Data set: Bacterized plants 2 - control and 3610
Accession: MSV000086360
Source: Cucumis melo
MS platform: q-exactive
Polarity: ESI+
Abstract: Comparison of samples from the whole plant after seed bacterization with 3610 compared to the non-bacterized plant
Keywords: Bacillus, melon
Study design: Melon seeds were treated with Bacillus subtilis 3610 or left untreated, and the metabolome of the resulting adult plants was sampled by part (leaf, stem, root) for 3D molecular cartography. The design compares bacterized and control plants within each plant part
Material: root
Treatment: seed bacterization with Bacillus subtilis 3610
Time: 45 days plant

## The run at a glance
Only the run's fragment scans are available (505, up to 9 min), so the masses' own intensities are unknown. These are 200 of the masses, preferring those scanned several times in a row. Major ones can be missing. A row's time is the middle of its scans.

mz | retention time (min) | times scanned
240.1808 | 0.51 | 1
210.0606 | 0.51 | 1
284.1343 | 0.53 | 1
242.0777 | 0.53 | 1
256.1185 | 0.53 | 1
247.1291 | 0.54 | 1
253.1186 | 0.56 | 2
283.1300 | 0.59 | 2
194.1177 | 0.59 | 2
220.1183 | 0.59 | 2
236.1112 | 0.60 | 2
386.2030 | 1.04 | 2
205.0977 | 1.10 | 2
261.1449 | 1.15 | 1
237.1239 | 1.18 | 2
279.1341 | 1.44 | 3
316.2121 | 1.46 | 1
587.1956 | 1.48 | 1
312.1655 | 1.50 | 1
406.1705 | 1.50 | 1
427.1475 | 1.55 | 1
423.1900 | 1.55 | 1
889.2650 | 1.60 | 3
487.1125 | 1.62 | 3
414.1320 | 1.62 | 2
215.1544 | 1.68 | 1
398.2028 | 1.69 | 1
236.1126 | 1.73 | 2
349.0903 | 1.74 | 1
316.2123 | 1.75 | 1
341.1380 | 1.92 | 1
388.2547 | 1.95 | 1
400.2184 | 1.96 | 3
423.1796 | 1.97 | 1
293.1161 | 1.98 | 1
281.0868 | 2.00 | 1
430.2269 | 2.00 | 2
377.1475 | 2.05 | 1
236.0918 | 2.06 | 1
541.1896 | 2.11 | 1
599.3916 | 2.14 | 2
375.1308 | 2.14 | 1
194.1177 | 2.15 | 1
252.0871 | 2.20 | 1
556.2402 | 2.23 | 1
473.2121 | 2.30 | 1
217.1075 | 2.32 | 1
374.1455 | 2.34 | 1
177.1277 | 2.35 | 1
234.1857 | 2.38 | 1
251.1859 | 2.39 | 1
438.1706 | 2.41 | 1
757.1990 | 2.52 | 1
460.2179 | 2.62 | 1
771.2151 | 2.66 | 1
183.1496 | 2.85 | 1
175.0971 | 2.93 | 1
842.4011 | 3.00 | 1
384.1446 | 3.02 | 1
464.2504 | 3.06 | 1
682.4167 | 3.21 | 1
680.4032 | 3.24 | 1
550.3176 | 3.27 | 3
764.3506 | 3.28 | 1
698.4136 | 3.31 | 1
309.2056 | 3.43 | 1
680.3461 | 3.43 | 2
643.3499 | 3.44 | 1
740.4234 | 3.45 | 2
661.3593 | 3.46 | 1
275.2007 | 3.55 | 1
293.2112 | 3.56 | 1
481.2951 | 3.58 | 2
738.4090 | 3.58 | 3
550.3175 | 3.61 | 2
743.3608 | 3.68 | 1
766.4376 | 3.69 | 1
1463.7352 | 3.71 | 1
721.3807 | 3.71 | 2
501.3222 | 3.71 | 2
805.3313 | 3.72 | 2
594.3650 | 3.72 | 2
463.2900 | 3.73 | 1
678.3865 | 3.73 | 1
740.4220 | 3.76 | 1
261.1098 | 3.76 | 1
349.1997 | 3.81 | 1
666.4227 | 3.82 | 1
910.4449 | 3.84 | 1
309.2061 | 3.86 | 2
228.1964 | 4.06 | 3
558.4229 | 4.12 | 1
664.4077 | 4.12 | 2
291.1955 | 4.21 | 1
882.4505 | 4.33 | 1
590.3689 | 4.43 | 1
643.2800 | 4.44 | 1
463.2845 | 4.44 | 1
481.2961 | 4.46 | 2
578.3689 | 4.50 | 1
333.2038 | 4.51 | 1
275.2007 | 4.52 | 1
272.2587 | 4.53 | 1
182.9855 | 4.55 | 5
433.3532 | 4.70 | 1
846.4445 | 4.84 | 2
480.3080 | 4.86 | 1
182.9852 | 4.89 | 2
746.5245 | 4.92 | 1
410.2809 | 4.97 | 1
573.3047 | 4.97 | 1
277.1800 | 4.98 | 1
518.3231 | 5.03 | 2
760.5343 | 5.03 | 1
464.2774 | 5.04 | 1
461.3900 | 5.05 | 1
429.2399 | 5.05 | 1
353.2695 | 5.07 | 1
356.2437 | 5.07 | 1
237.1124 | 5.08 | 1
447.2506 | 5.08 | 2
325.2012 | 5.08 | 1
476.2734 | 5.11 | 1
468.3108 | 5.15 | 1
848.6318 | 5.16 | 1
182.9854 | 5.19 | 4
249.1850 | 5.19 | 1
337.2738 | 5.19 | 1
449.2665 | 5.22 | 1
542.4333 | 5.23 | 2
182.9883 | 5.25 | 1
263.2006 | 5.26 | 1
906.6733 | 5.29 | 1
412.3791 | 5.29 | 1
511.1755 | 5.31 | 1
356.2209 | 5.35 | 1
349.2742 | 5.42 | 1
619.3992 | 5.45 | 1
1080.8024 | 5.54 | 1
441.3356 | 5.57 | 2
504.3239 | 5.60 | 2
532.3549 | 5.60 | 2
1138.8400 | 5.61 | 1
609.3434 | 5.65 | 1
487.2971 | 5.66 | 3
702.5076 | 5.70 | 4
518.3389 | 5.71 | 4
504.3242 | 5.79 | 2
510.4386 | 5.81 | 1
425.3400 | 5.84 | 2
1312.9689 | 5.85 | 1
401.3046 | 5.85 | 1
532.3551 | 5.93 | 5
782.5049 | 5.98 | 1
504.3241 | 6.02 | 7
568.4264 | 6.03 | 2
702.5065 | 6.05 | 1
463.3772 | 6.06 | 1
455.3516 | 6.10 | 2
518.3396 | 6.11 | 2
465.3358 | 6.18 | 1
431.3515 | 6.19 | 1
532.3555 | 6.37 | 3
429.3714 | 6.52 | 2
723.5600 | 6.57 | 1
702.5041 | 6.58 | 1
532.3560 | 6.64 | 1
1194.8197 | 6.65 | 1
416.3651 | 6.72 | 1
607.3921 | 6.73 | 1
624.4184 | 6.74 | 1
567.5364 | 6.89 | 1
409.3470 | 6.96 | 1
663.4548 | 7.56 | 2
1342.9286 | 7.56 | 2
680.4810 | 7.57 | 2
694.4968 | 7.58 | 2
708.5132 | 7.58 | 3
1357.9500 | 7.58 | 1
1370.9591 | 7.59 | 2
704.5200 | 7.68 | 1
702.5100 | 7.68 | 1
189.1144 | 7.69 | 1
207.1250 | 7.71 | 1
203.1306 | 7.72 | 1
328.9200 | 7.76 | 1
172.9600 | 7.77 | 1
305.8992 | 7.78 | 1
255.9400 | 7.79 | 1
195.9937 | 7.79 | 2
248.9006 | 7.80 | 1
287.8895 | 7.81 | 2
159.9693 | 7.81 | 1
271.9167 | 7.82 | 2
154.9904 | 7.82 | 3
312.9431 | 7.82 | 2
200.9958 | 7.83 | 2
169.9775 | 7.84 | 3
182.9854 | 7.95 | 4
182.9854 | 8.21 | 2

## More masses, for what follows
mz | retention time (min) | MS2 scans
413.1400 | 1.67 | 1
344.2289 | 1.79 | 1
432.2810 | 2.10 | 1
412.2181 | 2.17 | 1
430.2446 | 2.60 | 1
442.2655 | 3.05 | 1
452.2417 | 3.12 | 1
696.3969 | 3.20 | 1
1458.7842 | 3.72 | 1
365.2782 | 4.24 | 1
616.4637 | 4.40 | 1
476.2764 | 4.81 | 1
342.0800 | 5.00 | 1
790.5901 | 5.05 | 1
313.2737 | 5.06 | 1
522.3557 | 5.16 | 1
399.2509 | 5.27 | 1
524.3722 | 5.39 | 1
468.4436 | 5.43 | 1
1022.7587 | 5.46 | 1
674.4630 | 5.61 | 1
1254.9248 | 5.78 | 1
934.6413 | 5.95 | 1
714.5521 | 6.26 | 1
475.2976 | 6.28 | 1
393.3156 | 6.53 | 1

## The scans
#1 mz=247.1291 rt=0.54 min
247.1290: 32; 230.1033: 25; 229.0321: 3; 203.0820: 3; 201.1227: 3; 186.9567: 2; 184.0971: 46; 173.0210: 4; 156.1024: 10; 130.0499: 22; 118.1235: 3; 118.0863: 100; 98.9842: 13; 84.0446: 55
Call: Likely gamma-glutamylvaline, CC(C)C(NC(=O)CCC(N)C(=O)O)C(=O)O (C10H18N2O5, [M+H]+). Likely class: Carboxylic acids and derivatives.
Chance of each structure for C10H18N2O5 [M+H]+:
gamma-glutamylvaline, CC(C)C(NC(=O)CCC(N)C(=O)O)C(=O)O, p=0.72
2-amino-5-[[(1S)-1-carboxybutyl]amino]-5-oxopentanoic acid, CCCC(NC(=O)CCC(N)C(=O)O)C(=O)O, p=0.08
something else, p=0.20
Peak assignments:
m/z 84.0446 C4H6NO+
m/z 118.0863 C5H12NO2+ from *NC(C(=O)O)C(C)C
m/z 130.0499 C5H8NO3+ from *C(=O)CCC(N)C(=O)O
m/z 156.1024 C8H14NO2+ loss of C2H5NO3
m/z 184.0971 C9H14NO3+ loss of CH5NO2
m/z 230.1033 C10H16NO5+ loss of NH3
m/z 247.1290 C10H19N2O5+ (precursor)

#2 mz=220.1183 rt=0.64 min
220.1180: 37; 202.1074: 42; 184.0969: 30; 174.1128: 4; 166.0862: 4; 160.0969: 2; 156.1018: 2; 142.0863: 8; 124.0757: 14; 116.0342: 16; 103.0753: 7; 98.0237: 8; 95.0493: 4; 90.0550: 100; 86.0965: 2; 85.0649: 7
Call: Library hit: pantothenic acid; C9H17NO5; [M+H]+; CC(C)(CO)C(O)C(=O)NCCC(=O)O.
Peak assignments:
m/z 85.0649 C5H9O+
m/z 86.0965 C5H12N+
m/z 90.0550 C3H8NO2+
m/z 95.0493 C6H7O+
m/z 98.0237 C4H4NO2+
m/z 103.0753 C5H11O2+ from *C(O)C(C)(C)CO
m/z 116.0342 C4H6NO3+ from *C(=O)NCCC(=O)O
m/z 124.0757 C7H10NO+
m/z 142.0863 C7H12NO2+ loss of C2H6O3
m/z 156.1018 C8H14NO2+ loss of CH2O2 + H2O
m/z 160.0969 C7H14NO3+ from *CNC(=O)C(O)C(C)(C)CO
m/z 166.0862 C9H12NO2+ loss of 3 H2O
m/z 174.1128 C8H16NO3+ loss of CH2O2
m/z 184.0969 C9H14NO3+ loss of 2 H2O
m/z 202.1074 C9H16NO4+ loss of H2O
m/z 220.1180 C9H18NO5+ (precursor)

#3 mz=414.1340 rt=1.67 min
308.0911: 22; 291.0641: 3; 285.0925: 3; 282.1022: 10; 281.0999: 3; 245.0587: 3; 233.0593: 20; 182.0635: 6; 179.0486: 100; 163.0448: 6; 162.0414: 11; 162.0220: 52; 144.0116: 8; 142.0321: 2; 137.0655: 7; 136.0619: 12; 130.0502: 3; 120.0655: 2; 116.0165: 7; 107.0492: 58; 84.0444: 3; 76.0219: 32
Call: [M+H]+ of C17H23N3O7S; a weak lead is S-(4-Hydroxybenzyl)glutathione, NC(CCC(=O)NC(CSCc1ccc(O)cc1)C(=O)NCC(=O)O)C(=O)O or something close to it. Likely class: Carboxylic acids and derivatives.
Chance of each structure for C17H23N3O7S [M+H]+:
S-(4-Hydroxybenzyl)glutathione, NC(CCC(=O)NC(CSCc1ccc(O)cc1)C(=O)NCC(=O)O)C(=O)O, p=0.16
NC(CCC(=O)NC(CSCc1ccccc1O)C(=O)NCC(=O)O)C(=O)O, p=0.03
something else, p=0.81
Peak assignments:
m/z 76.0219 C2H6NS+
m/z 107.0492 C7H7O+
m/z 116.0165 C4H6NOS+
m/z 144.0116 C5H6NO2S+
m/z 162.0220 C5H8NO3S+
m/z 182.0635 C9H12NOS+
m/z 282.1022 C10H20NO6S+
m/z 308.0911 C10H18N3O6S+

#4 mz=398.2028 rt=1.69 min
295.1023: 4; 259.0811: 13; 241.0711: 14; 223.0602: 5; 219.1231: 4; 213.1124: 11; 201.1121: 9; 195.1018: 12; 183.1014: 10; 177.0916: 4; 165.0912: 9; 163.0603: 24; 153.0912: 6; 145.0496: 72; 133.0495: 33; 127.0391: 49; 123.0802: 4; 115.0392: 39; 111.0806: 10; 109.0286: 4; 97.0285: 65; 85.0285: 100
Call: [M+NH4]+ of C16H28O10; a weak lead is C=C(C)CCOC1OC(COC2OCC(O)C(O)C2O)C(O)C(O)C1O or something close to it. Likely class: Fatty Acyls.
Chance of each structure for C16H28O10 [M+NH4]+:
C=C(C)CCOC1OC(COC2OCC(O)C(O)C2O)C(O)C(O)C1O, p=0.08
C=C(C)CCOC1OC(COC2OC(CO)C(O)C2O)C(O)C(O)C1O, p=0.05
CCC=CCOC1OC(COC2OCC(O)C(O)C2O)C(O)C(O)C1O, p=0.05
something else, p=0.82
Peak assignments:
m/z 85.0285 C4H5O2+
m/z 97.0285 C5H5O2+
m/z 109.0286 C6H5O2+
m/z 111.0806 C7H11O+
m/z 115.0392 C5H7O3+
m/z 127.0391 C6H7O3+
m/z 133.0495 C5H9O4+
m/z 145.0496 C6H9O4+
m/z 153.0912 C9H13O2+
m/z 163.0603 C6H11O5+
m/z 165.0912 C10H13O2+
m/z 183.1014 C10H15O3+
m/z 195.1018 C11H15O3+
m/z 201.1121 C10H17O4+
m/z 213.1124 C11H17O4+

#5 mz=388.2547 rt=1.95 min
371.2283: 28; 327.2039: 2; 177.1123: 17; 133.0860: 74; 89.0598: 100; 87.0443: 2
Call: [M+NH4]+ of C16H34O9: Octaethylene glycol, OCCOCCOCCOCCOCCOCCOCCOCCO.
Chance of each structure for C16H34O9 [M+NH4]+:
Octaethylene glycol, OCCOCCOCCOCCOCCOCCOCCOCCO, p=0.91
something else, p=0.09
Peak assignments:
m/z 89.0598 C4H9O2+ from *CCOCCO
m/z 133.0860 C6H13O3+ from *CCOCCOCCO
m/z 177.1123 C8H17O4+ from *CCOCCOCCOCCO
m/z 371.2283 C16H35O9+ loss of NH3

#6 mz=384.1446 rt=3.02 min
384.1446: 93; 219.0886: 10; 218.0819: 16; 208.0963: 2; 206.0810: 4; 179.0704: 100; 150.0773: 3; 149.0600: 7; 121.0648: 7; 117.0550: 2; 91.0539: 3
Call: [M+H]+ of C21H21NO6; best candidate, uncertain: Coulteropine, COc1c2c(cc3c1C(=O)Cc1ccc4c(c1CN(C)CC3)OCO4)OCO2.
Chance of each structure for C21H21NO6 [M+H]+:
Coulteropine, COc1c2c(cc3c1C(=O)Cc1ccc4c(c1CN(C)CC3)OCO4)OCO2, p=0.64
something else, p=0.36
Peak assignments:
m/z 121.0648 C8H9O+
m/z 149.0600 C9H9O2+
m/z 179.0704 C10H11O3+
m/z 218.0819 C12H12NO3+
m/z 384.1446 C21H22NO6+ (precursor)

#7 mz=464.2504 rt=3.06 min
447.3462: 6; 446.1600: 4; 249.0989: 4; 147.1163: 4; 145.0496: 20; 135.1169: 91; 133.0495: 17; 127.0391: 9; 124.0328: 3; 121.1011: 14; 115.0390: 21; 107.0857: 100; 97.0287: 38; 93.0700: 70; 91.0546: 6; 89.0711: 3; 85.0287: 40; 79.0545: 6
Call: C21H34O10, [M+NH4]+: CC1(C)C2CC=C(COC3OC(COC4OCC(O)(CO)C4O)C(O)C(O)C3O)C1C2 or an isomer (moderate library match). Alternative with the same formula: [(1S,5R)-6,6-Dimethylbicyclo[3.1.1]hept-2-en-2-yl]methyl 6-O-alpha-L-arabinopyranosyl-beta-D-glucopyranoside (CC1(C)C2CC=C(COC3OC(COC4OCC(O)C(O)C4O)C(O)C(O)C3O)C1C2). (Prenol lipids).
Peak assignments:
m/z 79.0545 C6H7+
m/z 85.0287 C4H5O2+
m/z 91.0546 C7H7+
m/z 93.0700 C7H9+
m/z 97.0287 C5H5O2+
m/z 107.0857 C8H11+
m/z 115.0390 C5H7O3+
m/z 127.0391 C6H7O3+
m/z 133.0495 C5H9O4+
m/z 135.1169 C10H15+
m/z 145.0496 C6H9O4+
m/z 147.1163 C11H15+

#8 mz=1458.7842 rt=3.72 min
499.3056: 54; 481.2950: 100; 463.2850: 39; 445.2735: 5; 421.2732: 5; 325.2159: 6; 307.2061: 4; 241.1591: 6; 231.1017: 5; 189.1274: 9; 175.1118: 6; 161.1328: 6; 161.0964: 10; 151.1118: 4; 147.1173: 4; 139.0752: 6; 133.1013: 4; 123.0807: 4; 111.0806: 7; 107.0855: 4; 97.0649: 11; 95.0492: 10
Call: [2M+NH4]+ of C38H56O13; a weak lead is Cucurbitacin B 2-O-beta-D-glucoside, CC(=O)OC(C)(C)C=CC(=O)C(C)(O)C1C(O)CC2(C)C3CC=C4C(CC(OC5OC(CO)C(O)C(O)C5O)C(=O)C4(C)C)C3(C)C(=O)CC12C or something close to it. Likely class: Steroids and steroid derivatives. This ion alone may not settle the call.
Peak assignments:
m/z 95.0492 C6H7O+
m/z 97.0649 C6H9O+
m/z 107.0855 C8H11+
m/z 111.0806 C7H11O+
m/z 123.0807 C8H11O+
m/z 133.1013 C10H13+
m/z 139.0752 C8H11O2+
m/z 147.1173 C11H15+
m/z 151.1118 C10H15O+
m/z 161.0964 C11H13O+
m/z 161.1328 C12H17+
m/z 175.1118 C12H15O+
m/z 189.1274 C13H17O+
m/z 231.1017 C14H15O3+
m/z 241.1591 C17H21O+
m/z 307.2061 C22H27O+
m/z 325.2159 C22H29O2+
m/z 421.2732 C28H37O3+
m/z 445.2735 C30H37O3+
m/z 463.2850 C30H39O4+
m/z 481.2950 C30H41O5+
m/z 499.3056 C30H43O6+

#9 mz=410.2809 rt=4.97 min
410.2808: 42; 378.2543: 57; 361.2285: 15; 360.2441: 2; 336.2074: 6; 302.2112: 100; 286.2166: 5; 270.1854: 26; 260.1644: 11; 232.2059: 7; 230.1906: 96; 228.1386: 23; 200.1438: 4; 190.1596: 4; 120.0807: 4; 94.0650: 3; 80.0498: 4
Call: C25H35N3O2, [M+H]+: Marineosin a or an isomer (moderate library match). C1C(C)OC2(N=C(c3ccc[nH]3)CC2OC)C2c3ccc([nH]3)CCCCCCCC12. Class: Oxanes.
Peak assignments:
m/z 80.0498 C5H6N+
m/z 94.0650 C6H8N+
m/z 120.0807 C8H10N+
m/z 190.1596 C13H20N+
m/z 200.1438 C14H18N+
m/z 228.1386 C15H18NO+
m/z 230.1906 C16H24N+
m/z 232.2059 C16H26N+
m/z 260.1644 C16H22NO2+
m/z 270.1854 C18H24NO+
m/z 286.2166 C19H28NO+
m/z 302.2112 C19H28NO2+
m/z 336.2074 C21H26N3O+ loss of C4H10O
m/z 360.2441 C24H30N3+
m/z 361.2285 C24H29N2O+
m/z 378.2543 C24H32N3O+ loss of CH4O
m/z 410.2808 C25H36N3O2+ (precursor)

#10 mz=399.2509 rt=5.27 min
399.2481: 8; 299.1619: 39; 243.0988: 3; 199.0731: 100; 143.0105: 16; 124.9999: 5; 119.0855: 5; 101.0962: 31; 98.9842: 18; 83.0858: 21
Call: Putatively Tri(butoxyethyl)phosphate (C18H39O7P, [M+H]+): CCCCOCCOP(=O)(OCCOCCCC)OCCOCCCC. Class: Organic acids and derivatives / Organic phosphoric acids and derivatives.
Peak assignments:
m/z 83.0858 C6H11+
m/z 98.9842 H4O4P+
m/z 101.0962 C6H13O+ from *CCOCCCC
m/z 124.9999 C2H6O4P+
m/z 143.0105 C2H8O5P+
m/z 199.0731 C6H16O5P+
m/z 243.0988 C8H20O6P+
m/z 299.1619 C12H28O6P+ from *OP(=O)(OCCOCCCC)OCCOCCCC
m/z 399.2481 C18H40O7P+ (precursor)

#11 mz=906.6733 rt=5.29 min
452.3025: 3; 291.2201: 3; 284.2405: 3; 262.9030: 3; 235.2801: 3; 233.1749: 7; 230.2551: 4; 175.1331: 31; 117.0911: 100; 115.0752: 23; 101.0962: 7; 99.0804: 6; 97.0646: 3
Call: Likely CC(O)COC(C)COC(C)COC(C)COC(C)COC(C)COC(C)COC(C)COC(C)COC(C)COC(C)COC(C)COC(C)COC(C)COC(C)CO (C45H92O16, [M+NH4]+). Likely class: Organooxygen compounds.
Chance of each structure for C45H92O16 [M+NH4]+:
CC(O)COC(C)COC(C)COC(C)COC(C)COC(C)COC(C)COC(C)COC(C)COC(C)COC(C)COC(C)COC(C)COC(C)COC(C)CO, p=0.76
something else, p=0.24
Peak assignments:
m/z 99.0804 C6H11O+
m/z 101.0962 C6H13O+
m/z 115.0752 C6H11O2+
m/z 117.0911 C6H13O2+
m/z 175.1331 C9H19O3+
m/z 233.1749 C12H25O4+

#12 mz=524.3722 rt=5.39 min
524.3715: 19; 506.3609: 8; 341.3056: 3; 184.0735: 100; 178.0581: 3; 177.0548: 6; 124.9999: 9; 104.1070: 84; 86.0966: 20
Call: Level 3: LPC 18:0 | C26H54NO7P | [M+H]+.
Peak assignments:
m/z 86.0966 C5H12N+
m/z 104.1070 C5H14NO+
m/z 124.9999 C2H6O4P+
m/z 177.0548 C10H9O3+
m/z 184.0735 C5H15NO4P+
m/z 506.3609 C26H53NO6P+ loss of H2O
m/z 524.3715 C26H55NO7P+ (precursor)

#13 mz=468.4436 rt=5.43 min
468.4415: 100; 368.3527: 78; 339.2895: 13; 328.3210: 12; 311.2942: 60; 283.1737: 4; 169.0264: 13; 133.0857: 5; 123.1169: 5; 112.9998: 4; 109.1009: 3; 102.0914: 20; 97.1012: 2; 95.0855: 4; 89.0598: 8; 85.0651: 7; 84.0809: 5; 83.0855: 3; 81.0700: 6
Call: [M+H]+ of C29H57NO3; a weak lead is CCCCCCCCCCCCCCCCCC(=O)OCCN1C(C)(C)CC(O)CC1(C)C or something close to it.
Peak assignments:
m/z 81.0700 C6H9+
m/z 83.0855 C6H11+
m/z 84.0809 C5H10N+
m/z 85.0651 C5H9O+
m/z 95.0855 C7H11+
m/z 102.0914 C5H12NO+
m/z 123.1169 C9H15+
m/z 311.2942 C20H39O2+
m/z 328.3210 C20H42NO2+
m/z 339.2895 C21H39O3+
m/z 368.3527 C23H46NO2+
m/z 468.4415 C29H58NO3+ (precursor)

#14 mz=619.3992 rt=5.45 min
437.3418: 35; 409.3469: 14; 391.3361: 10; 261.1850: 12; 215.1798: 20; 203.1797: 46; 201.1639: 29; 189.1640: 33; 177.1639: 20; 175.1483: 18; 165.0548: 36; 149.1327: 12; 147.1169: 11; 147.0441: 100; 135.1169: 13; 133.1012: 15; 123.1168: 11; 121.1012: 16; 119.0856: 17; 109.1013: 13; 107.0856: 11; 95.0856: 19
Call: [M+H]+ of C39H54O6; a weak lead is 3-O-cis-Coumaroylmaslinic acid, CC1(C)CCC2(C(=O)O)CCC3(C)C(=CCC4C5(C)CC(O)C(OC(=O)C=Cc6ccc(O)cc6)C(C)(C)C5CCC43C)C2C1 or something close to it.
Chance of each structure for C39H54O6 [M+H]+:
3-O-cis-Coumaroylmaslinic acid, CC1(C)CCC2(C(=O)O)CCC3(C)C(=CCC4C5(C)CC(O)C(OC(=O)C=Cc6ccc(O)cc6)C(C)(C)C5CCC43C)C2C1, p=0.17
CC1CCC2(C(=O)O)CCC3(C)C(=CCC4C5(C)CC(O)C(OC(=O)C=Cc6ccc(O)cc6)C(C)(C)C5CCC43C)C2C1C, p=0.09
something else, p=0.74
Peak assignments:
m/z 95.0856 C7H11+
m/z 107.0856 C8H11+
m/z 109.1013 C8H13+
m/z 119.0856 C9H11+
m/z 121.1012 C9H13+
m/z 123.1168 C9H15+
m/z 133.1012 C10H13+
m/z 135.1169 C10H15+
m/z 147.0441 C9H7O2+
m/z 147.1169 C11H15+
m/z 149.1327 C11H17+
m/z 165.0548 C9H9O3+
m/z 175.1483 C13H19+
m/z 177.1639 C13H21+
m/z 189.1640 C14H21+
m/z 201.1639 C15H21+
m/z 203.1797 C15H23+
m/z 215.1798 C16H23+
m/z 261.1850 C17H25O2+
m/z 391.3361 C29H43+
m/z 409.3469 C29H45O+
m/z 437.3418 C30H45O2+

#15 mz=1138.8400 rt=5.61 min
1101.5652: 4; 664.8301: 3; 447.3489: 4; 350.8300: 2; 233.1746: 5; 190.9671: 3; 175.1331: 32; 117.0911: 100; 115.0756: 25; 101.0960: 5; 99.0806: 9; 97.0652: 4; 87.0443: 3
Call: [M+NH4]+ of C57H116O20; best candidate, uncertain: CC(O)COC(C)COC(C)COC(C)COC(C)COC(C)COC(C)COC(C)COC(C)COC(C)COC(C)COC(C)COC(C)COC(C)COC(C)COC(C)COC(C)COC(C)COC(C)CO.
Chance of each structure for C57H116O20 [M+NH4]+:
CC(O)COC(C)COC(C)COC(C)COC(C)COC(C)COC(C)COC(C)COC(C)COC(C)COC(C)COC(C)COC(C)COC(C)COC(C)COC(C)COC(C)COC(C)COC(C)CO, p=0.61
something else, p=0.39
Peak assignments:
m/z 99.0806 C6H11O+
m/z 101.0960 C6H13O+
m/z 115.0756 C6H11O2+
m/z 117.0911 C6H13O2+
m/z 175.1331 C9H19O3+
m/z 233.1746 C12H25O4+

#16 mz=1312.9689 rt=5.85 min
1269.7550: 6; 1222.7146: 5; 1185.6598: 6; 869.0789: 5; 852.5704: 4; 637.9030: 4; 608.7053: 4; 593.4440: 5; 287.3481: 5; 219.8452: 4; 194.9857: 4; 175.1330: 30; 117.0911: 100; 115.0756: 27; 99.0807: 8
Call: [M+NH4]+ of C66H134O23; best candidate, uncertain: CC(O)COC(C)COC(C)COC(C)COC(C)COC(C)COC(C)COC(C)COC(C)COC(C)COC(C)COC(C)COC(C)COC(C)COC(C)COC(C)COC(C)COC(C)COC(C)COC(C)COC(C)COC(C)CO.
Chance of each structure for C66H134O23 [M+NH4]+:
CC(O)COC(C)COC(C)COC(C)COC(C)COC(C)COC(C)COC(C)COC(C)COC(C)COC(C)COC(C)COC(C)COC(C)COC(C)COC(C)COC(C)COC(C)COC(C)COC(C)COC(C)COC(C)CO, p=0.58
something else, p=0.42
Peak assignments:
m/z 99.0807 C6H11O+
m/z 115.0756 C6H11O2+
m/z 117.0911 C6H13O2+
m/z 175.1330 C9H19O3+

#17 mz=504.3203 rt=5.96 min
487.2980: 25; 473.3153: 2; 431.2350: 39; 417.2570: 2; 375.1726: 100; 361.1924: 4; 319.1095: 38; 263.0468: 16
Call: [M+NH4]+ of C29H43O4P; best candidate, uncertain: CC(C)(C)c1cc2c(c(C(C)(C)C)c1)OP(=O)(O)Oc1c(cc(C(C)(C)C)cc1C(C)(C)C)C2.
Chance of each structure for C29H43O4P [M+NH4]+:
CC(C)(C)c1cc2c(c(C(C)(C)C)c1)OP(=O)(O)Oc1c(cc(C(C)(C)C)cc1C(C)(C)C)C2, p=0.63
something else, p=0.37
Peak assignments:
m/z 263.0468 C13H12O4P+
m/z 319.1095 C17H20O4P+
m/z 375.1726 C21H28O4P+
m/z 431.2350 C25H36O4P+ loss of C4H11N
m/z 487.2980 C29H44O4P+ loss of NH3

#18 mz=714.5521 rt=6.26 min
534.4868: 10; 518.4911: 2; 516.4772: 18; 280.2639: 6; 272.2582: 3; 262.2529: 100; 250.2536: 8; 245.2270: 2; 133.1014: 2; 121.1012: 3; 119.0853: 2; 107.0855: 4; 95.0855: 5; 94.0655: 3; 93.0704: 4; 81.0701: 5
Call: Tentatively the lipid HexCer 34:2;O3 (C40H75NO9, [M+H]+).
Peak assignments:
m/z 81.0701 C6H9+
m/z 95.0855 C7H11+
m/z 107.0855 C8H11+
m/z 250.2536 C17H32N+
m/z 262.2529 C18H32N+
m/z 280.2639 C18H34NO+
m/z 516.4772 C34H62NO2+
m/z 534.4868 C34H64NO3+

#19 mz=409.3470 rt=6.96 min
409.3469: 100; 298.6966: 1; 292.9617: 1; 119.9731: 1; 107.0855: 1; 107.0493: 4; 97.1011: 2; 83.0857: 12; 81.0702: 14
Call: [M+H]+ of C29H44O; a weak lead is CCC(C=CC(C)C1CCC2C3C(=O)C=C4C=CCCC4(C)C3CCC12C)C(C)C or something close to it. Likely class: Steroids and steroid derivatives.
Chance of each structure for C29H44O [M+H]+:
CCC(C=CC(C)C1CCC2C3C(=O)C=C4C=CCCC4(C)C3CCC12C)C(C)C, p=0.43
CCC(C=CC(C)C1CCC2C3CC(=O)C4=CC=CCC4(C)C3CCC12C)C(C)C, p=0.16
something else, p=0.41
Peak assignments:
m/z 81.0702 C6H9+
m/z 83.0857 C6H11+
m/z 97.1011 C7H13+
m/z 107.0493 C7H7O+
m/z 107.0855 C8H11+
m/z 409.3469 C29H45O+ (precursor)

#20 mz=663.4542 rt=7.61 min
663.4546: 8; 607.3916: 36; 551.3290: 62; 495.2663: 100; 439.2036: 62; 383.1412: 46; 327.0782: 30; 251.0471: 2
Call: Putatively Tris(2,4-di-tert-butylphenyl)phosphate (C42H63O4P, [M+H]+): CC(C)(C)c1ccc(OP(=O)(Oc2ccc(C(C)(C)C)cc2C(C)(C)C)Oc2ccc(C(C)(C)C)cc2C(C)(C)C)c(C(C)(C)C)c1.
Peak assignments:
m/z 383.1412 C22H24O4P+
m/z 439.2036 C26H32O4P+
m/z 495.2663 C30H40O4P+
m/z 551.3290 C34H48O4P+
m/z 607.3916 C38H56O4P+ loss of C4H8
m/z 663.4546 C42H64O4P+ (precursor)

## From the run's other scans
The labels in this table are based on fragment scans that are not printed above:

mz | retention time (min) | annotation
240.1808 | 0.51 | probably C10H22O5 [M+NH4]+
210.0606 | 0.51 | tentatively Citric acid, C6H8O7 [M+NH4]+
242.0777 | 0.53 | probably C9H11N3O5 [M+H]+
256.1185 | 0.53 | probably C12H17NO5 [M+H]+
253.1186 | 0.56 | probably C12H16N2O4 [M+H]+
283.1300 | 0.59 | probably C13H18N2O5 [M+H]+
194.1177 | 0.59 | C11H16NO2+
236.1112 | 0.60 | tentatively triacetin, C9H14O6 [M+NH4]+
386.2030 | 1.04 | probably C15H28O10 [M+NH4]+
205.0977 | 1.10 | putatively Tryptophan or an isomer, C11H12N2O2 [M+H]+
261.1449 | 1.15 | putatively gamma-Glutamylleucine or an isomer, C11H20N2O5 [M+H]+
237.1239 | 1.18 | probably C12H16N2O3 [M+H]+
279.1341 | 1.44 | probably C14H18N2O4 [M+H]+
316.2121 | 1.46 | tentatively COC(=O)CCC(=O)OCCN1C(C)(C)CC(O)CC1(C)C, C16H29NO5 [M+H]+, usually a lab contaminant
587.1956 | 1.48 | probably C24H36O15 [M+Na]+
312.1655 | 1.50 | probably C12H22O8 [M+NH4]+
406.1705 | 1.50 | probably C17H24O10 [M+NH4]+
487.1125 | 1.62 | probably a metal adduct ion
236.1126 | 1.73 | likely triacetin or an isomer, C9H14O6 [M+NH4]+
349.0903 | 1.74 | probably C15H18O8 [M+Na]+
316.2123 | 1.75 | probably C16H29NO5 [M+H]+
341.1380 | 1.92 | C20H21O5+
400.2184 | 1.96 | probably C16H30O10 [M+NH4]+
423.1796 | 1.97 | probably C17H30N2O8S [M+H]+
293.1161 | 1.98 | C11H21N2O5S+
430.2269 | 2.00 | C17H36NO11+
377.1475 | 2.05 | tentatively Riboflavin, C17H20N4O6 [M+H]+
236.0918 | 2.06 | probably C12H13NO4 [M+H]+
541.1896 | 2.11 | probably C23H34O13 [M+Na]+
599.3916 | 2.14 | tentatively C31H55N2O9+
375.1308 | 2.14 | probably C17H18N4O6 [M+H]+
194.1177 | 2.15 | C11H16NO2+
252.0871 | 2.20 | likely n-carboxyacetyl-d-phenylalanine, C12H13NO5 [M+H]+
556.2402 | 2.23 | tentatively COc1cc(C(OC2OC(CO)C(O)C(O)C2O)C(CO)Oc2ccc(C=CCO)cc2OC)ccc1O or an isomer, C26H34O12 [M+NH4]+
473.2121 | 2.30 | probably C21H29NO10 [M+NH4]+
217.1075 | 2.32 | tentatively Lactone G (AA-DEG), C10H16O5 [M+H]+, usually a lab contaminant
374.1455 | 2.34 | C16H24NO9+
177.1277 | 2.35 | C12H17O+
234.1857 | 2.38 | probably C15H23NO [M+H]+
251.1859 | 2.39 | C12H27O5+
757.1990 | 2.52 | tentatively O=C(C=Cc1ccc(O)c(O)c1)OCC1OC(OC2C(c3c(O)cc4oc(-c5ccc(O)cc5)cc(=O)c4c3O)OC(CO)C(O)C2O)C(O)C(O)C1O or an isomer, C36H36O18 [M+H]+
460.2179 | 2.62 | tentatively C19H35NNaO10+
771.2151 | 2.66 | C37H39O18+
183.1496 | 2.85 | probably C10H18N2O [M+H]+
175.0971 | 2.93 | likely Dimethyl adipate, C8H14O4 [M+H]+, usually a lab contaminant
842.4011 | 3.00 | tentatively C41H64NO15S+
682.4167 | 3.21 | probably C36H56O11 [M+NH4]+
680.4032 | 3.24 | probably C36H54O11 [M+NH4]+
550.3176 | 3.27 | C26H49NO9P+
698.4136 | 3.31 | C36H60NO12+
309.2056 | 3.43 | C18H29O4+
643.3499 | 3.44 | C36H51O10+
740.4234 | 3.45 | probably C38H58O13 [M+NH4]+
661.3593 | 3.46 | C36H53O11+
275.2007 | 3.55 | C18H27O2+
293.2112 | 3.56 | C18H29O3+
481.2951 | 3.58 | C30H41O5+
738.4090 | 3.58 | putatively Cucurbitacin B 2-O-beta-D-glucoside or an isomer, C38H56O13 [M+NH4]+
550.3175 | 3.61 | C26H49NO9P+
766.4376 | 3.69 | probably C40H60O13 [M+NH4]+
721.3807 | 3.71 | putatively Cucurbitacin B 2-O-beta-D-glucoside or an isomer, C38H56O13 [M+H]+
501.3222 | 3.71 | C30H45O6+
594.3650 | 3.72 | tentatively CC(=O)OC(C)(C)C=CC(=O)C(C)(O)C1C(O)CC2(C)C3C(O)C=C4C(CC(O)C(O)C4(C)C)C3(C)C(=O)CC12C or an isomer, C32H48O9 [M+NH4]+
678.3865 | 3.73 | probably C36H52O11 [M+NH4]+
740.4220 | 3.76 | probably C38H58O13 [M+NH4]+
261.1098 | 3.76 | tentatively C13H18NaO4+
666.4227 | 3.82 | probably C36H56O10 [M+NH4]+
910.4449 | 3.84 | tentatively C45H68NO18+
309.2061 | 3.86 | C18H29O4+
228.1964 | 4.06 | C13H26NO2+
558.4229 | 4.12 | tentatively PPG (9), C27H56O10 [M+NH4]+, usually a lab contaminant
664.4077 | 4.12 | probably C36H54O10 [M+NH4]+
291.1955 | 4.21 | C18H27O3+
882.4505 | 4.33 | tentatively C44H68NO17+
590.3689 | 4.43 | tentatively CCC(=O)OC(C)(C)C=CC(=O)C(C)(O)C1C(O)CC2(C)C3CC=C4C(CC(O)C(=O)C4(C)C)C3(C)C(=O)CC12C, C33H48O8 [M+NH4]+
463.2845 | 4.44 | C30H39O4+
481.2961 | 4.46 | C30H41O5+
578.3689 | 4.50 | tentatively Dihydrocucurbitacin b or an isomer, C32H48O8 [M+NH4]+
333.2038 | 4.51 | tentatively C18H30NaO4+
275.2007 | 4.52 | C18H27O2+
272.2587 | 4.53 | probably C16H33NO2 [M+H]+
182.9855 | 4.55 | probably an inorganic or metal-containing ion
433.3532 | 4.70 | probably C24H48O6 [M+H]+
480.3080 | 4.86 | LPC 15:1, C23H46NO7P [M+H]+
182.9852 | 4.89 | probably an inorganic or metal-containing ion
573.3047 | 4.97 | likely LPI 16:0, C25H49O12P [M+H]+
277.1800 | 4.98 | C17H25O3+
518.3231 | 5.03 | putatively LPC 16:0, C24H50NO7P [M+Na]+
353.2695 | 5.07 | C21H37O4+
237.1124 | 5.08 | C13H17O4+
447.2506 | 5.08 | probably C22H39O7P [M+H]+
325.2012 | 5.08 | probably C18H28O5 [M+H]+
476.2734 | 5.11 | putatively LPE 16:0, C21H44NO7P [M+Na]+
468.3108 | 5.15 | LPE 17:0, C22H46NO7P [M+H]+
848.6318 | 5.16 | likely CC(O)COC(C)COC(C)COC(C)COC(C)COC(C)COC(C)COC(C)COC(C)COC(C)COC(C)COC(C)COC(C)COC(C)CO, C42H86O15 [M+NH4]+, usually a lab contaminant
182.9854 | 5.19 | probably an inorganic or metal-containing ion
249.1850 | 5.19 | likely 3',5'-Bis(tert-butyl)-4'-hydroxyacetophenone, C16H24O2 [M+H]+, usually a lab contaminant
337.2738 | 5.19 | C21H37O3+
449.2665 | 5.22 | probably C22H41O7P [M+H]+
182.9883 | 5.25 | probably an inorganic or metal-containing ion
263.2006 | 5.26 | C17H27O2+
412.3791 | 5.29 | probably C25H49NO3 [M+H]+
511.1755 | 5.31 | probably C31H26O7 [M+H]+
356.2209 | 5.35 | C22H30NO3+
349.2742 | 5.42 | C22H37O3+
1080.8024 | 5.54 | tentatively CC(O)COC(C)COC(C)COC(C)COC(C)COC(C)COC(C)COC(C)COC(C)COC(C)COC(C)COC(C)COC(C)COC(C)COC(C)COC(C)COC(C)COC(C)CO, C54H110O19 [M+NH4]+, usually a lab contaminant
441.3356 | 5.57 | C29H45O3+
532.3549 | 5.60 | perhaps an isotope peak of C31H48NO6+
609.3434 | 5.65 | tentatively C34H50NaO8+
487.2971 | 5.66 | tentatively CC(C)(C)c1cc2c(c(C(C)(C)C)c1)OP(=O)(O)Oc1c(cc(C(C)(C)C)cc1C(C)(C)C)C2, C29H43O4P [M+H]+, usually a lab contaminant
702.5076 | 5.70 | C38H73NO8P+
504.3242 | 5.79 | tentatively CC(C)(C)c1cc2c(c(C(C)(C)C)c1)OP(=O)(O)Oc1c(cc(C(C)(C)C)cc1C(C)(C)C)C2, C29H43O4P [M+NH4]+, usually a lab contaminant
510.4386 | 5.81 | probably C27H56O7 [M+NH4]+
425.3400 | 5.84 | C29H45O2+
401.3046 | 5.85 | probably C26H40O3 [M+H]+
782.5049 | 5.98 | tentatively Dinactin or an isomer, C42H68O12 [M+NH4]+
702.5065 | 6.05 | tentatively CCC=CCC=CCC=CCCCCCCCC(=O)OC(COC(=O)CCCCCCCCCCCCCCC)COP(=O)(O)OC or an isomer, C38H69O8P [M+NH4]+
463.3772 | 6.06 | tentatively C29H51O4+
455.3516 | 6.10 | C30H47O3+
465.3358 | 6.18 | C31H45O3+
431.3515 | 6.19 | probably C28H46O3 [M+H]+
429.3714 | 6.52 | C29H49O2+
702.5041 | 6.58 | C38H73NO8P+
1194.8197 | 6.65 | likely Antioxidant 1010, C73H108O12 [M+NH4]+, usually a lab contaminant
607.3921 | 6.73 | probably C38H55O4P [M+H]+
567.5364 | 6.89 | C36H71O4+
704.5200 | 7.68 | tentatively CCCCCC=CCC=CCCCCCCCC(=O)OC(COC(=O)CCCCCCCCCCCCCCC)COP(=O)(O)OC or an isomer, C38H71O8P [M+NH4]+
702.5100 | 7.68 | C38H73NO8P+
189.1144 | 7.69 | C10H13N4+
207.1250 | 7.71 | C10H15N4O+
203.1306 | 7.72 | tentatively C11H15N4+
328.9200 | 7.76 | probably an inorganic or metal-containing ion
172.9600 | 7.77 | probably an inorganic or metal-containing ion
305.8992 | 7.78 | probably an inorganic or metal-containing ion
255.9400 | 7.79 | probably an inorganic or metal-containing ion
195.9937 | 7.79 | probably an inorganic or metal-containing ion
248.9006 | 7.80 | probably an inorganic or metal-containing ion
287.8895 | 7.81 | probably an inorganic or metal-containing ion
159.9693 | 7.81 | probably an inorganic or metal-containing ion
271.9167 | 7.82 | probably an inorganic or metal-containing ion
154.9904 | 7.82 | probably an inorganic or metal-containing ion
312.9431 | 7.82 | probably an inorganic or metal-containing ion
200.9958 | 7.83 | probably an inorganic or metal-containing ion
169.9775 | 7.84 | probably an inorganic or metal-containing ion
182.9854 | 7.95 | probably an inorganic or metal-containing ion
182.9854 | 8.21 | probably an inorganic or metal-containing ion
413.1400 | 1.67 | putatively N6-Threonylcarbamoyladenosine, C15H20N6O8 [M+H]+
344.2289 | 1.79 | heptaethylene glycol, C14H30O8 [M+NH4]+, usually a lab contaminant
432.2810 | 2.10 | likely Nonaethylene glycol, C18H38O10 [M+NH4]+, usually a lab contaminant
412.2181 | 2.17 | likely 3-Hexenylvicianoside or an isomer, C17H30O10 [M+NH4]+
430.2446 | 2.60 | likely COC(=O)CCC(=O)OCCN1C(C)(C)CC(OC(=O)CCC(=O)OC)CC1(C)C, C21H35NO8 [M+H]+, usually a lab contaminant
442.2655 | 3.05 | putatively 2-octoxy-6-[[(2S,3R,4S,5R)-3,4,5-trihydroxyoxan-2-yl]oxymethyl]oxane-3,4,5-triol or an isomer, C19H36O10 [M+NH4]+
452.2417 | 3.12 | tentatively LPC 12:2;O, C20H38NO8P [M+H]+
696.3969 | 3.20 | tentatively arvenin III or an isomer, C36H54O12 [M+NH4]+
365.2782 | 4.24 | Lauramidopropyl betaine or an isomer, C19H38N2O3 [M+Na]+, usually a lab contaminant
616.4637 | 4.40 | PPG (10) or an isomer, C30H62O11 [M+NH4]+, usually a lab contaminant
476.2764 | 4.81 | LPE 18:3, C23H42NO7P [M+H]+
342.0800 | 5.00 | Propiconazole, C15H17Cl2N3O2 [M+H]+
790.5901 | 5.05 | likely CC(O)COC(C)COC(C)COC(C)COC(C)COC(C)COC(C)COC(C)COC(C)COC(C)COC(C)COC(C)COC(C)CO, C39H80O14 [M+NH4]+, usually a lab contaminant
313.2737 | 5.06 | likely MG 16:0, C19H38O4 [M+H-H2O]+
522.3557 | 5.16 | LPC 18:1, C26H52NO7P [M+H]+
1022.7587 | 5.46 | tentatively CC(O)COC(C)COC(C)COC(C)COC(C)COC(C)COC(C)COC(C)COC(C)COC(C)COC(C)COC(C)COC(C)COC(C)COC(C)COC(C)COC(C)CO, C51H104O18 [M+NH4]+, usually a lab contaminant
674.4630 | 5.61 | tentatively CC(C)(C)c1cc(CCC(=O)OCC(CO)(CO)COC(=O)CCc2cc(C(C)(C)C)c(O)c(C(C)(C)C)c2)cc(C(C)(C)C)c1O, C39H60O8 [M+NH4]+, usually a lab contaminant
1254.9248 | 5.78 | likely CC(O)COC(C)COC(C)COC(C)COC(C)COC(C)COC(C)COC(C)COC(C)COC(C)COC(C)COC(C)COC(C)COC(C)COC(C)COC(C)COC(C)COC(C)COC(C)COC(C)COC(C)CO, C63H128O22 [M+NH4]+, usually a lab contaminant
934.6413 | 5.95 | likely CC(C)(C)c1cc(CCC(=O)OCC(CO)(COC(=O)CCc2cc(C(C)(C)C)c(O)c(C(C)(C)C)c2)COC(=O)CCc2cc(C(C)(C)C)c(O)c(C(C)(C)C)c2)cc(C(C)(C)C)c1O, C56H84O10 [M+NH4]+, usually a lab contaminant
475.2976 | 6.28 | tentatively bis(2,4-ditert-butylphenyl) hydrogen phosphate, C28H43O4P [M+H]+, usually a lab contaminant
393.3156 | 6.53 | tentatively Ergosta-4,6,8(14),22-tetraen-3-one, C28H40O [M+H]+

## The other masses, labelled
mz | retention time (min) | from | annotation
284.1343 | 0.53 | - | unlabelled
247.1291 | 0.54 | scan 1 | likely gamma-glutamylvaline, C10H18N2O5 [M+H]+
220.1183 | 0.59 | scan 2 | putatively pantothenic acid, C9H17NO5 [M+H]+
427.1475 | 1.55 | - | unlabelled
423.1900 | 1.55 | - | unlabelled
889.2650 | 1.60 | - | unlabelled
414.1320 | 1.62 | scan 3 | tentatively S-(4-Hydroxybenzyl)glutathione or an isomer, C17H23N3O7S [M+H]+
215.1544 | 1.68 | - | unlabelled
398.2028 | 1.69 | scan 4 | tentatively C=C(C)CCOC1OC(COC2OCC(O)C(O)C2O)C(O)C(O)C1O or an isomer, C16H28O10 [M+NH4]+
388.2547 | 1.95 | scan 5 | Octaethylene glycol, C16H34O9 [M+NH4]+, usually a lab contaminant
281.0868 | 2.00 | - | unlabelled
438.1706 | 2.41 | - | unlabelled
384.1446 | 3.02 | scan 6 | tentatively Coulteropine, C21H21NO6 [M+H]+
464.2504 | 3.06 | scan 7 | tentatively CC1(C)C2CC=C(COC3OC(COC4OCC(O)(CO)C4O)C(O)C(O)C3O)C1C2 or an isomer, C21H34O10 [M+NH4]+
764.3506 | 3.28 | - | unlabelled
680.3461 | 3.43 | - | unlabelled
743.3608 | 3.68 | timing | probably [M+Na]+ of the molecule that gives 721.3807 (putatively Cucurbitacin B 2-O-beta-D-glucoside or an isomer)
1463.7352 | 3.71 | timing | probably [2M+Na]+ of the molecule that gives 721.3807 (putatively Cucurbitacin B 2-O-beta-D-glucoside or an isomer)
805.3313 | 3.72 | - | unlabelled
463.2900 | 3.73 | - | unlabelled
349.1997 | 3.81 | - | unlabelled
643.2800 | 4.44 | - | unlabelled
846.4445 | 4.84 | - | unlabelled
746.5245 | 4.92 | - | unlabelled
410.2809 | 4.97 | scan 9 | tentatively Marineosin a or an isomer, C25H35N3O2 [M+H]+
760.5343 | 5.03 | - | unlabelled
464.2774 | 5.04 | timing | probably [M+NH4]+ of the molecule that gives 447.2506 (C22H39O7P)
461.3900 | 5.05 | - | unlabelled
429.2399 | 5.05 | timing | probably [M+H-H2O]+ of the molecule that gives 447.2506 (C22H39O7P)
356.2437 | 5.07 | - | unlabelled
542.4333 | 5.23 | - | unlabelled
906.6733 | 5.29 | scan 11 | likely CC(O)COC(C)COC(C)COC(C)COC(C)COC(C)COC(C)COC(C)COC(C)COC(C)COC(C)COC(C)COC(C)COC(C)COC(C)CO, C45H92O16 [M+NH4]+, usually a lab contaminant
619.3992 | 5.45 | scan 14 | tentatively 3-O-cis-Coumaroylmaslinic acid or an isomer, C39H54O6 [M+H]+
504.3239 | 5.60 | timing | probably [M+NH4]+ of the molecule that gives 487.2971 (C29H43O4P), usually a lab contaminant
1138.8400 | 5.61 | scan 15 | tentatively CC(O)COC(C)COC(C)COC(C)COC(C)COC(C)COC(C)COC(C)COC(C)COC(C)COC(C)COC(C)COC(C)COC(C)COC(C)COC(C)COC(C)COC(C)COC(C)CO, C57H116O20 [M+NH4]+, usually a lab contaminant
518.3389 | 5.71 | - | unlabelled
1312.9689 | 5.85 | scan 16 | tentatively CC(O)COC(C)COC(C)COC(C)COC(C)COC(C)COC(C)COC(C)COC(C)COC(C)COC(C)COC(C)COC(C)COC(C)COC(C)COC(C)COC(C)COC(C)COC(C)COC(C)COC(C)COC(C)CO, C66H134O23 [M+NH4]+, usually a lab contaminant
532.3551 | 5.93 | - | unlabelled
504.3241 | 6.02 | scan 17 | tentatively CC(C)(C)c1cc2c(c(C(C)(C)C)c1)OP(=O)(O)Oc1c(cc(C(C)(C)C)cc1C(C)(C)C)C2, C29H43O4P [M+NH4]+, usually a lab contaminant
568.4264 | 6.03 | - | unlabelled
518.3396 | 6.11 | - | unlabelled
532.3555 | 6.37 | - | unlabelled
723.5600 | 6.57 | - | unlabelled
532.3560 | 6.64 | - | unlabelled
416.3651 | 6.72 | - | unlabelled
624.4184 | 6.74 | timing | probably [M+NH4]+ of the molecule that gives 607.3921 (C38H55O4P)
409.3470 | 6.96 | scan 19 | tentatively CCC(C=CC(C)C1CCC2C3C(=O)C=C4C=CCCC4(C)C3CCC12C)C(C)C or an isomer, C29H44O [M+H]+
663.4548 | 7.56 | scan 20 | putatively Tris(2,4-di-tert-butylphenyl)phosphate, C42H63O4P [M+H]+, usually a lab contaminant
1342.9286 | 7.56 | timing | probably [2M+NH4]+ of the molecule that gives 663.4548 (putatively Tris(2,4-di-tert-butylphenyl)phosphate), usually a lab contaminant
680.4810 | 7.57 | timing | probably [M+NH4]+ of the molecule that gives 663.4548 (putatively Tris(2,4-di-tert-butylphenyl)phosphate), usually a lab contaminant
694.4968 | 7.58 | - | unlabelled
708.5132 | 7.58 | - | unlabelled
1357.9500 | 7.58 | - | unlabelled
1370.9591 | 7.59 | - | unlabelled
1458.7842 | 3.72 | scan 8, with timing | probably [2M+NH4]+ of the molecule that gives 721.3807 (putatively Cucurbitacin B 2-O-beta-D-glucoside or an isomer)
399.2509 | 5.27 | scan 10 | putatively Tri(butoxyethyl)phosphate, C18H39O7P [M+H]+, usually a lab contaminant
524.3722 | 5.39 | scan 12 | LPC 18:0, C26H54NO7P [M+H]+
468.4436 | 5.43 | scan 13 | tentatively CCCCCCCCCCCCCCCCCC(=O)OCCN1C(C)(C)CC(O)CC1(C)C or an isomer, C29H57NO3 [M+H]+, usually a lab contaminant
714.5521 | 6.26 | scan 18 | tentatively HexCer 34:2;O3, C40H75NO9 [M+H]+

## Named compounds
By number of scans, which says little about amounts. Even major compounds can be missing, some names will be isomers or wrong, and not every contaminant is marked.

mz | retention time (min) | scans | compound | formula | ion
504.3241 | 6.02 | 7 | tentatively CC(C)(C)c1cc2c(c(C(C)(C)C)c1)OP(=O)(O)Oc1c(cc(C(C)(C)C)cc1C(C)(C)C)C2, usually a lab contaminant | C29H43O4P | [M+NH4]+
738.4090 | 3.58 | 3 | putatively Cucurbitacin B 2-O-beta-D-glucoside or an isomer | C38H56O13 | [M+NH4]+
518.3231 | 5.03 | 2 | putatively LPC 16:0 | C24H50NO7P | [M+Na]+
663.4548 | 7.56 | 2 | putatively Tris(2,4-di-tert-butylphenyl)phosphate, usually a lab contaminant | C42H63O4P | [M+H]+
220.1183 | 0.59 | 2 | putatively pantothenic acid | C9H17NO5 | [M+H]+
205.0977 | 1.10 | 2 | putatively Tryptophan or an isomer | C11H12N2O2 | [M+H]+
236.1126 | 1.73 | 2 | likely triacetin or an isomer | C9H14O6 | [M+NH4]+
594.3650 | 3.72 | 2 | tentatively CC(=O)OC(C)(C)C=CC(=O)C(C)(O)C1C(O)CC2(C)C3C(O)C=C4C(CC(O)C(O)C4(C)C)C3(C)C(=O)CC12C or an isomer | C32H48O9 | [M+NH4]+
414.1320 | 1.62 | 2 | tentatively S-(4-Hydroxybenzyl)glutathione or an isomer | C17H23N3O7S | [M+H]+
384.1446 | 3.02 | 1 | tentatively Coulteropine | C21H21NO6 | [M+H]+
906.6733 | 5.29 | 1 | likely CC(O)COC(C)COC(C)COC(C)COC(C)COC(C)COC(C)COC(C)COC(C)COC(C)COC(C)COC(C)COC(C)COC(C)COC(C)CO, usually a lab contaminant | C45H92O16 | [M+NH4]+
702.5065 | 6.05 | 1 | tentatively CCC=CCC=CCC=CCCCCCCCC(=O)OC(COC(=O)CCCCCCCCCCCCCCC)COP(=O)(O)OC or an isomer | C38H69O8P | [M+NH4]+
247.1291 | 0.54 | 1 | likely gamma-glutamylvaline | C10H18N2O5 | [M+H]+
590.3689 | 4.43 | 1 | tentatively CCC(=O)OC(C)(C)C=CC(=O)C(C)(O)C1C(O)CC2(C)C3CC=C4C(CC(O)C(=O)C4(C)C)C3(C)C(=O)CC12C | C33H48O8 | [M+NH4]+
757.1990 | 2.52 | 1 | tentatively O=C(C=Cc1ccc(O)c(O)c1)OCC1OC(OC2C(c3c(O)cc4oc(-c5ccc(O)cc5)cc(=O)c4c3O)OC(CO)C(O)C2O)C(O)C(O)C1O or an isomer | C36H36O18 | [M+H]+
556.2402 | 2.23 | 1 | tentatively COc1cc(C(OC2OC(CO)C(O)C(O)C2O)C(CO)Oc2ccc(C=CCO)cc2OC)ccc1O or an isomer | C26H34O12 | [M+NH4]+
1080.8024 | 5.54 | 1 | tentatively CC(O)COC(C)COC(C)COC(C)COC(C)COC(C)COC(C)COC(C)COC(C)COC(C)COC(C)COC(C)COC(C)COC(C)COC(C)COC(C)COC(C)COC(C)CO, usually a lab contaminant | C54H110O19 | [M+NH4]+
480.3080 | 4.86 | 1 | LPC 15:1 | C23H46NO7P | [M+H]+
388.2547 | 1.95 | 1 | Octaethylene glycol, usually a lab contaminant | C16H34O9 | [M+NH4]+
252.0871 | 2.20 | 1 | likely n-carboxyacetyl-d-phenylalanine | C12H13NO5 | [M+H]+
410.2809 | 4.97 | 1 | tentatively Marineosin a or an isomer | C25H35N3O2 | [M+H]+
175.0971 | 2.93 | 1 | likely Dimethyl adipate, usually a lab contaminant | C8H14O4 | [M+H]+
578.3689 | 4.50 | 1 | tentatively Dihydrocucurbitacin b or an isomer | C32H48O8 | [M+NH4]+
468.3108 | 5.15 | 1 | LPE 17:0 | C22H46NO7P | [M+H]+
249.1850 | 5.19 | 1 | likely 3',5'-Bis(tert-butyl)-4'-hydroxyacetophenone, usually a lab contaminant | C16H24O2 | [M+H]+
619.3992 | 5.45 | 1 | tentatively 3-O-cis-Coumaroylmaslinic acid or an isomer | C39H54O6 | [M+H]+
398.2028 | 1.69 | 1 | tentatively C=C(C)CCOC1OC(COC2OCC(O)C(O)C2O)C(O)C(O)C1O or an isomer | C16H28O10 | [M+NH4]+
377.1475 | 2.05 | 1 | tentatively Riboflavin | C17H20N4O6 | [M+H]+
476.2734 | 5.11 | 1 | putatively LPE 16:0 | C21H44NO7P | [M+Na]+
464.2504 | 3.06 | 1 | tentatively CC1(C)C2CC=C(COC3OC(COC4OCC(O)(CO)C4O)C(O)C(O)C3O)C1C2 or an isomer | C21H34O10 | [M+NH4]+
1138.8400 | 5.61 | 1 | tentatively CC(O)COC(C)COC(C)COC(C)COC(C)COC(C)COC(C)COC(C)COC(C)COC(C)COC(C)COC(C)COC(C)COC(C)COC(C)COC(C)COC(C)COC(C)COC(C)CO, usually a lab contaminant | C57H116O20 | [M+NH4]+
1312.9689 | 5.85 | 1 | tentatively CC(O)COC(C)COC(C)COC(C)COC(C)COC(C)COC(C)COC(C)COC(C)COC(C)COC(C)COC(C)COC(C)COC(C)COC(C)COC(C)COC(C)COC(C)COC(C)COC(C)COC(C)COC(C)CO, usually a lab contaminant | C66H134O23 | [M+NH4]+
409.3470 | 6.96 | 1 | tentatively CCC(C=CC(C)C1CCC2C3C(=O)C=C4C=CCCC4(C)C3CCC12C)C(C)C or an isomer | C29H44O | [M+H]+
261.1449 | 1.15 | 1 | putatively gamma-Glutamylleucine or an isomer | C11H20N2O5 | [M+H]+
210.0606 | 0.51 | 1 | tentatively Citric acid | C6H8O7 | [M+NH4]+
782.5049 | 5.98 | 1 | tentatively Dinactin or an isomer | C42H68O12 | [M+NH4]+
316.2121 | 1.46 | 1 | tentatively COC(=O)CCC(=O)OCCN1C(C)(C)CC(O)CC1(C)C, usually a lab contaminant | C16H29NO5 | [M+H]+
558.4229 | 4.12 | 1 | tentatively PPG (9), usually a lab contaminant | C27H56O10 | [M+NH4]+
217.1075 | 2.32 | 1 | tentatively Lactone G (AA-DEG), usually a lab contaminant | C10H16O5 | [M+H]+
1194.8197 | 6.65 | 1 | likely Antioxidant 1010, usually a lab contaminant | C73H108O12 | [M+NH4]+
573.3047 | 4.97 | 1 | likely LPI 16:0 | C25H49O12P | [M+H]+
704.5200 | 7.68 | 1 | tentatively CCCCCC=CCC=CCCCCCCCC(=O)OC(COC(=O)CCCCCCCCCCCCCCC)COP(=O)(O)OC or an isomer | C38H71O8P | [M+NH4]+
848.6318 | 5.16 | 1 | likely CC(O)COC(C)COC(C)COC(C)COC(C)COC(C)COC(C)COC(C)COC(C)COC(C)COC(C)COC(C)COC(C)COC(C)CO, usually a lab contaminant | C42H86O15 | [M+NH4]+
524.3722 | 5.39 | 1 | LPC 18:0 | C26H54NO7P | [M+H]+
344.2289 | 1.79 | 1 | heptaethylene glycol, usually a lab contaminant | C14H30O8 | [M+NH4]+
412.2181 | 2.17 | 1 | likely 3-Hexenylvicianoside or an isomer | C17H30O10 | [M+NH4]+
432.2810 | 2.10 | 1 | likely Nonaethylene glycol, usually a lab contaminant | C18H38O10 | [M+NH4]+
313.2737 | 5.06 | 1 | likely MG 16:0 | C19H38O4 | [M+H-H2O]+
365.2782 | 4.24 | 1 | Lauramidopropyl betaine or an isomer, usually a lab contaminant | C19H38N2O3 | [M+Na]+
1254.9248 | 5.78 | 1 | likely CC(O)COC(C)COC(C)COC(C)COC(C)COC(C)COC(C)COC(C)COC(C)COC(C)COC(C)COC(C)COC(C)COC(C)COC(C)COC(C)COC(C)COC(C)COC(C)COC(C)COC(C)CO, usually a lab contaminant | C63H128O22 | [M+NH4]+
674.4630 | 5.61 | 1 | tentatively CC(C)(C)c1cc(CCC(=O)OCC(CO)(CO)COC(=O)CCc2cc(C(C)(C)C)c(O)c(C(C)(C)C)c2)cc(C(C)(C)C)c1O, usually a lab contaminant | C39H60O8 | [M+NH4]+
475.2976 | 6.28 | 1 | tentatively bis(2,4-ditert-butylphenyl) hydrogen phosphate, usually a lab contaminant | C28H43O4P | [M+H]+
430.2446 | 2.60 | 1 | likely COC(=O)CCC(=O)OCCN1C(C)(C)CC(OC(=O)CCC(=O)OC)CC1(C)C, usually a lab contaminant | C21H35NO8 | [M+H]+
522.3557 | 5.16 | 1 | LPC 18:1 | C26H52NO7P | [M+H]+
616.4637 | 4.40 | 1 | PPG (10) or an isomer, usually a lab contaminant | C30H62O11 | [M+NH4]+
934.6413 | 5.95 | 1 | likely CC(C)(C)c1cc(CCC(=O)OCC(CO)(COC(=O)CCc2cc(C(C)(C)C)c(O)c(C(C)(C)C)c2)COC(=O)CCc2cc(C(C)(C)C)c(O)c(C(C)(C)C)c2)cc(C(C)(C)C)c1O, usually a lab contaminant | C56H84O10 | [M+NH4]+
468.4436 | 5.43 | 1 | tentatively CCCCCCCCCCCCCCCCCC(=O)OCCN1C(C)(C)CC(O)CC1(C)C or an isomer, usually a lab contaminant | C29H57NO3 | [M+H]+
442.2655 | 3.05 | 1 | putatively 2-octoxy-6-[[(2S,3R,4S,5R)-3,4,5-trihydroxyoxan-2-yl]oxymethyl]oxane-3,4,5-triol or an isomer | C19H36O10 | [M+NH4]+
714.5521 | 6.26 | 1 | tentatively HexCer 34:2;O3 | C40H75NO9 | [M+H]+
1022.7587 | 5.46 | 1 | tentatively CC(O)COC(C)COC(C)COC(C)COC(C)COC(C)COC(C)COC(C)COC(C)COC(C)COC(C)COC(C)COC(C)COC(C)COC(C)COC(C)COC(C)CO, usually a lab contaminant | C51H104O18 | [M+NH4]+
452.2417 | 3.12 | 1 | tentatively LPC 12:2;O | C20H38NO8P | [M+H]+
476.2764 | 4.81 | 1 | LPE 18:3 | C23H42NO7P | [M+H]+
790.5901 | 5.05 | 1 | likely CC(O)COC(C)COC(C)COC(C)COC(C)COC(C)COC(C)COC(C)COC(C)COC(C)COC(C)COC(C)COC(C)CO, usually a lab contaminant | C39H80O14 | [M+NH4]+
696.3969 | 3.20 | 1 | tentatively arvenin III or an isomer | C36H54O12 | [M+NH4]+
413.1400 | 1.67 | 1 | putatively N6-Threonylcarbamoyladenosine | C15H20N6O8 | [M+H]+
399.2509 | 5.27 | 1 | putatively Tri(butoxyethyl)phosphate, usually a lab contaminant | C18H39O7P | [M+H]+
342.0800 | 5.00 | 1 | Propiconazole | C15H17Cl2N3O2 | [M+H]+
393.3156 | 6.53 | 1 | tentatively Ergosta-4,6,8(14),22-tetraen-3-one | C28H40O | [M+H]+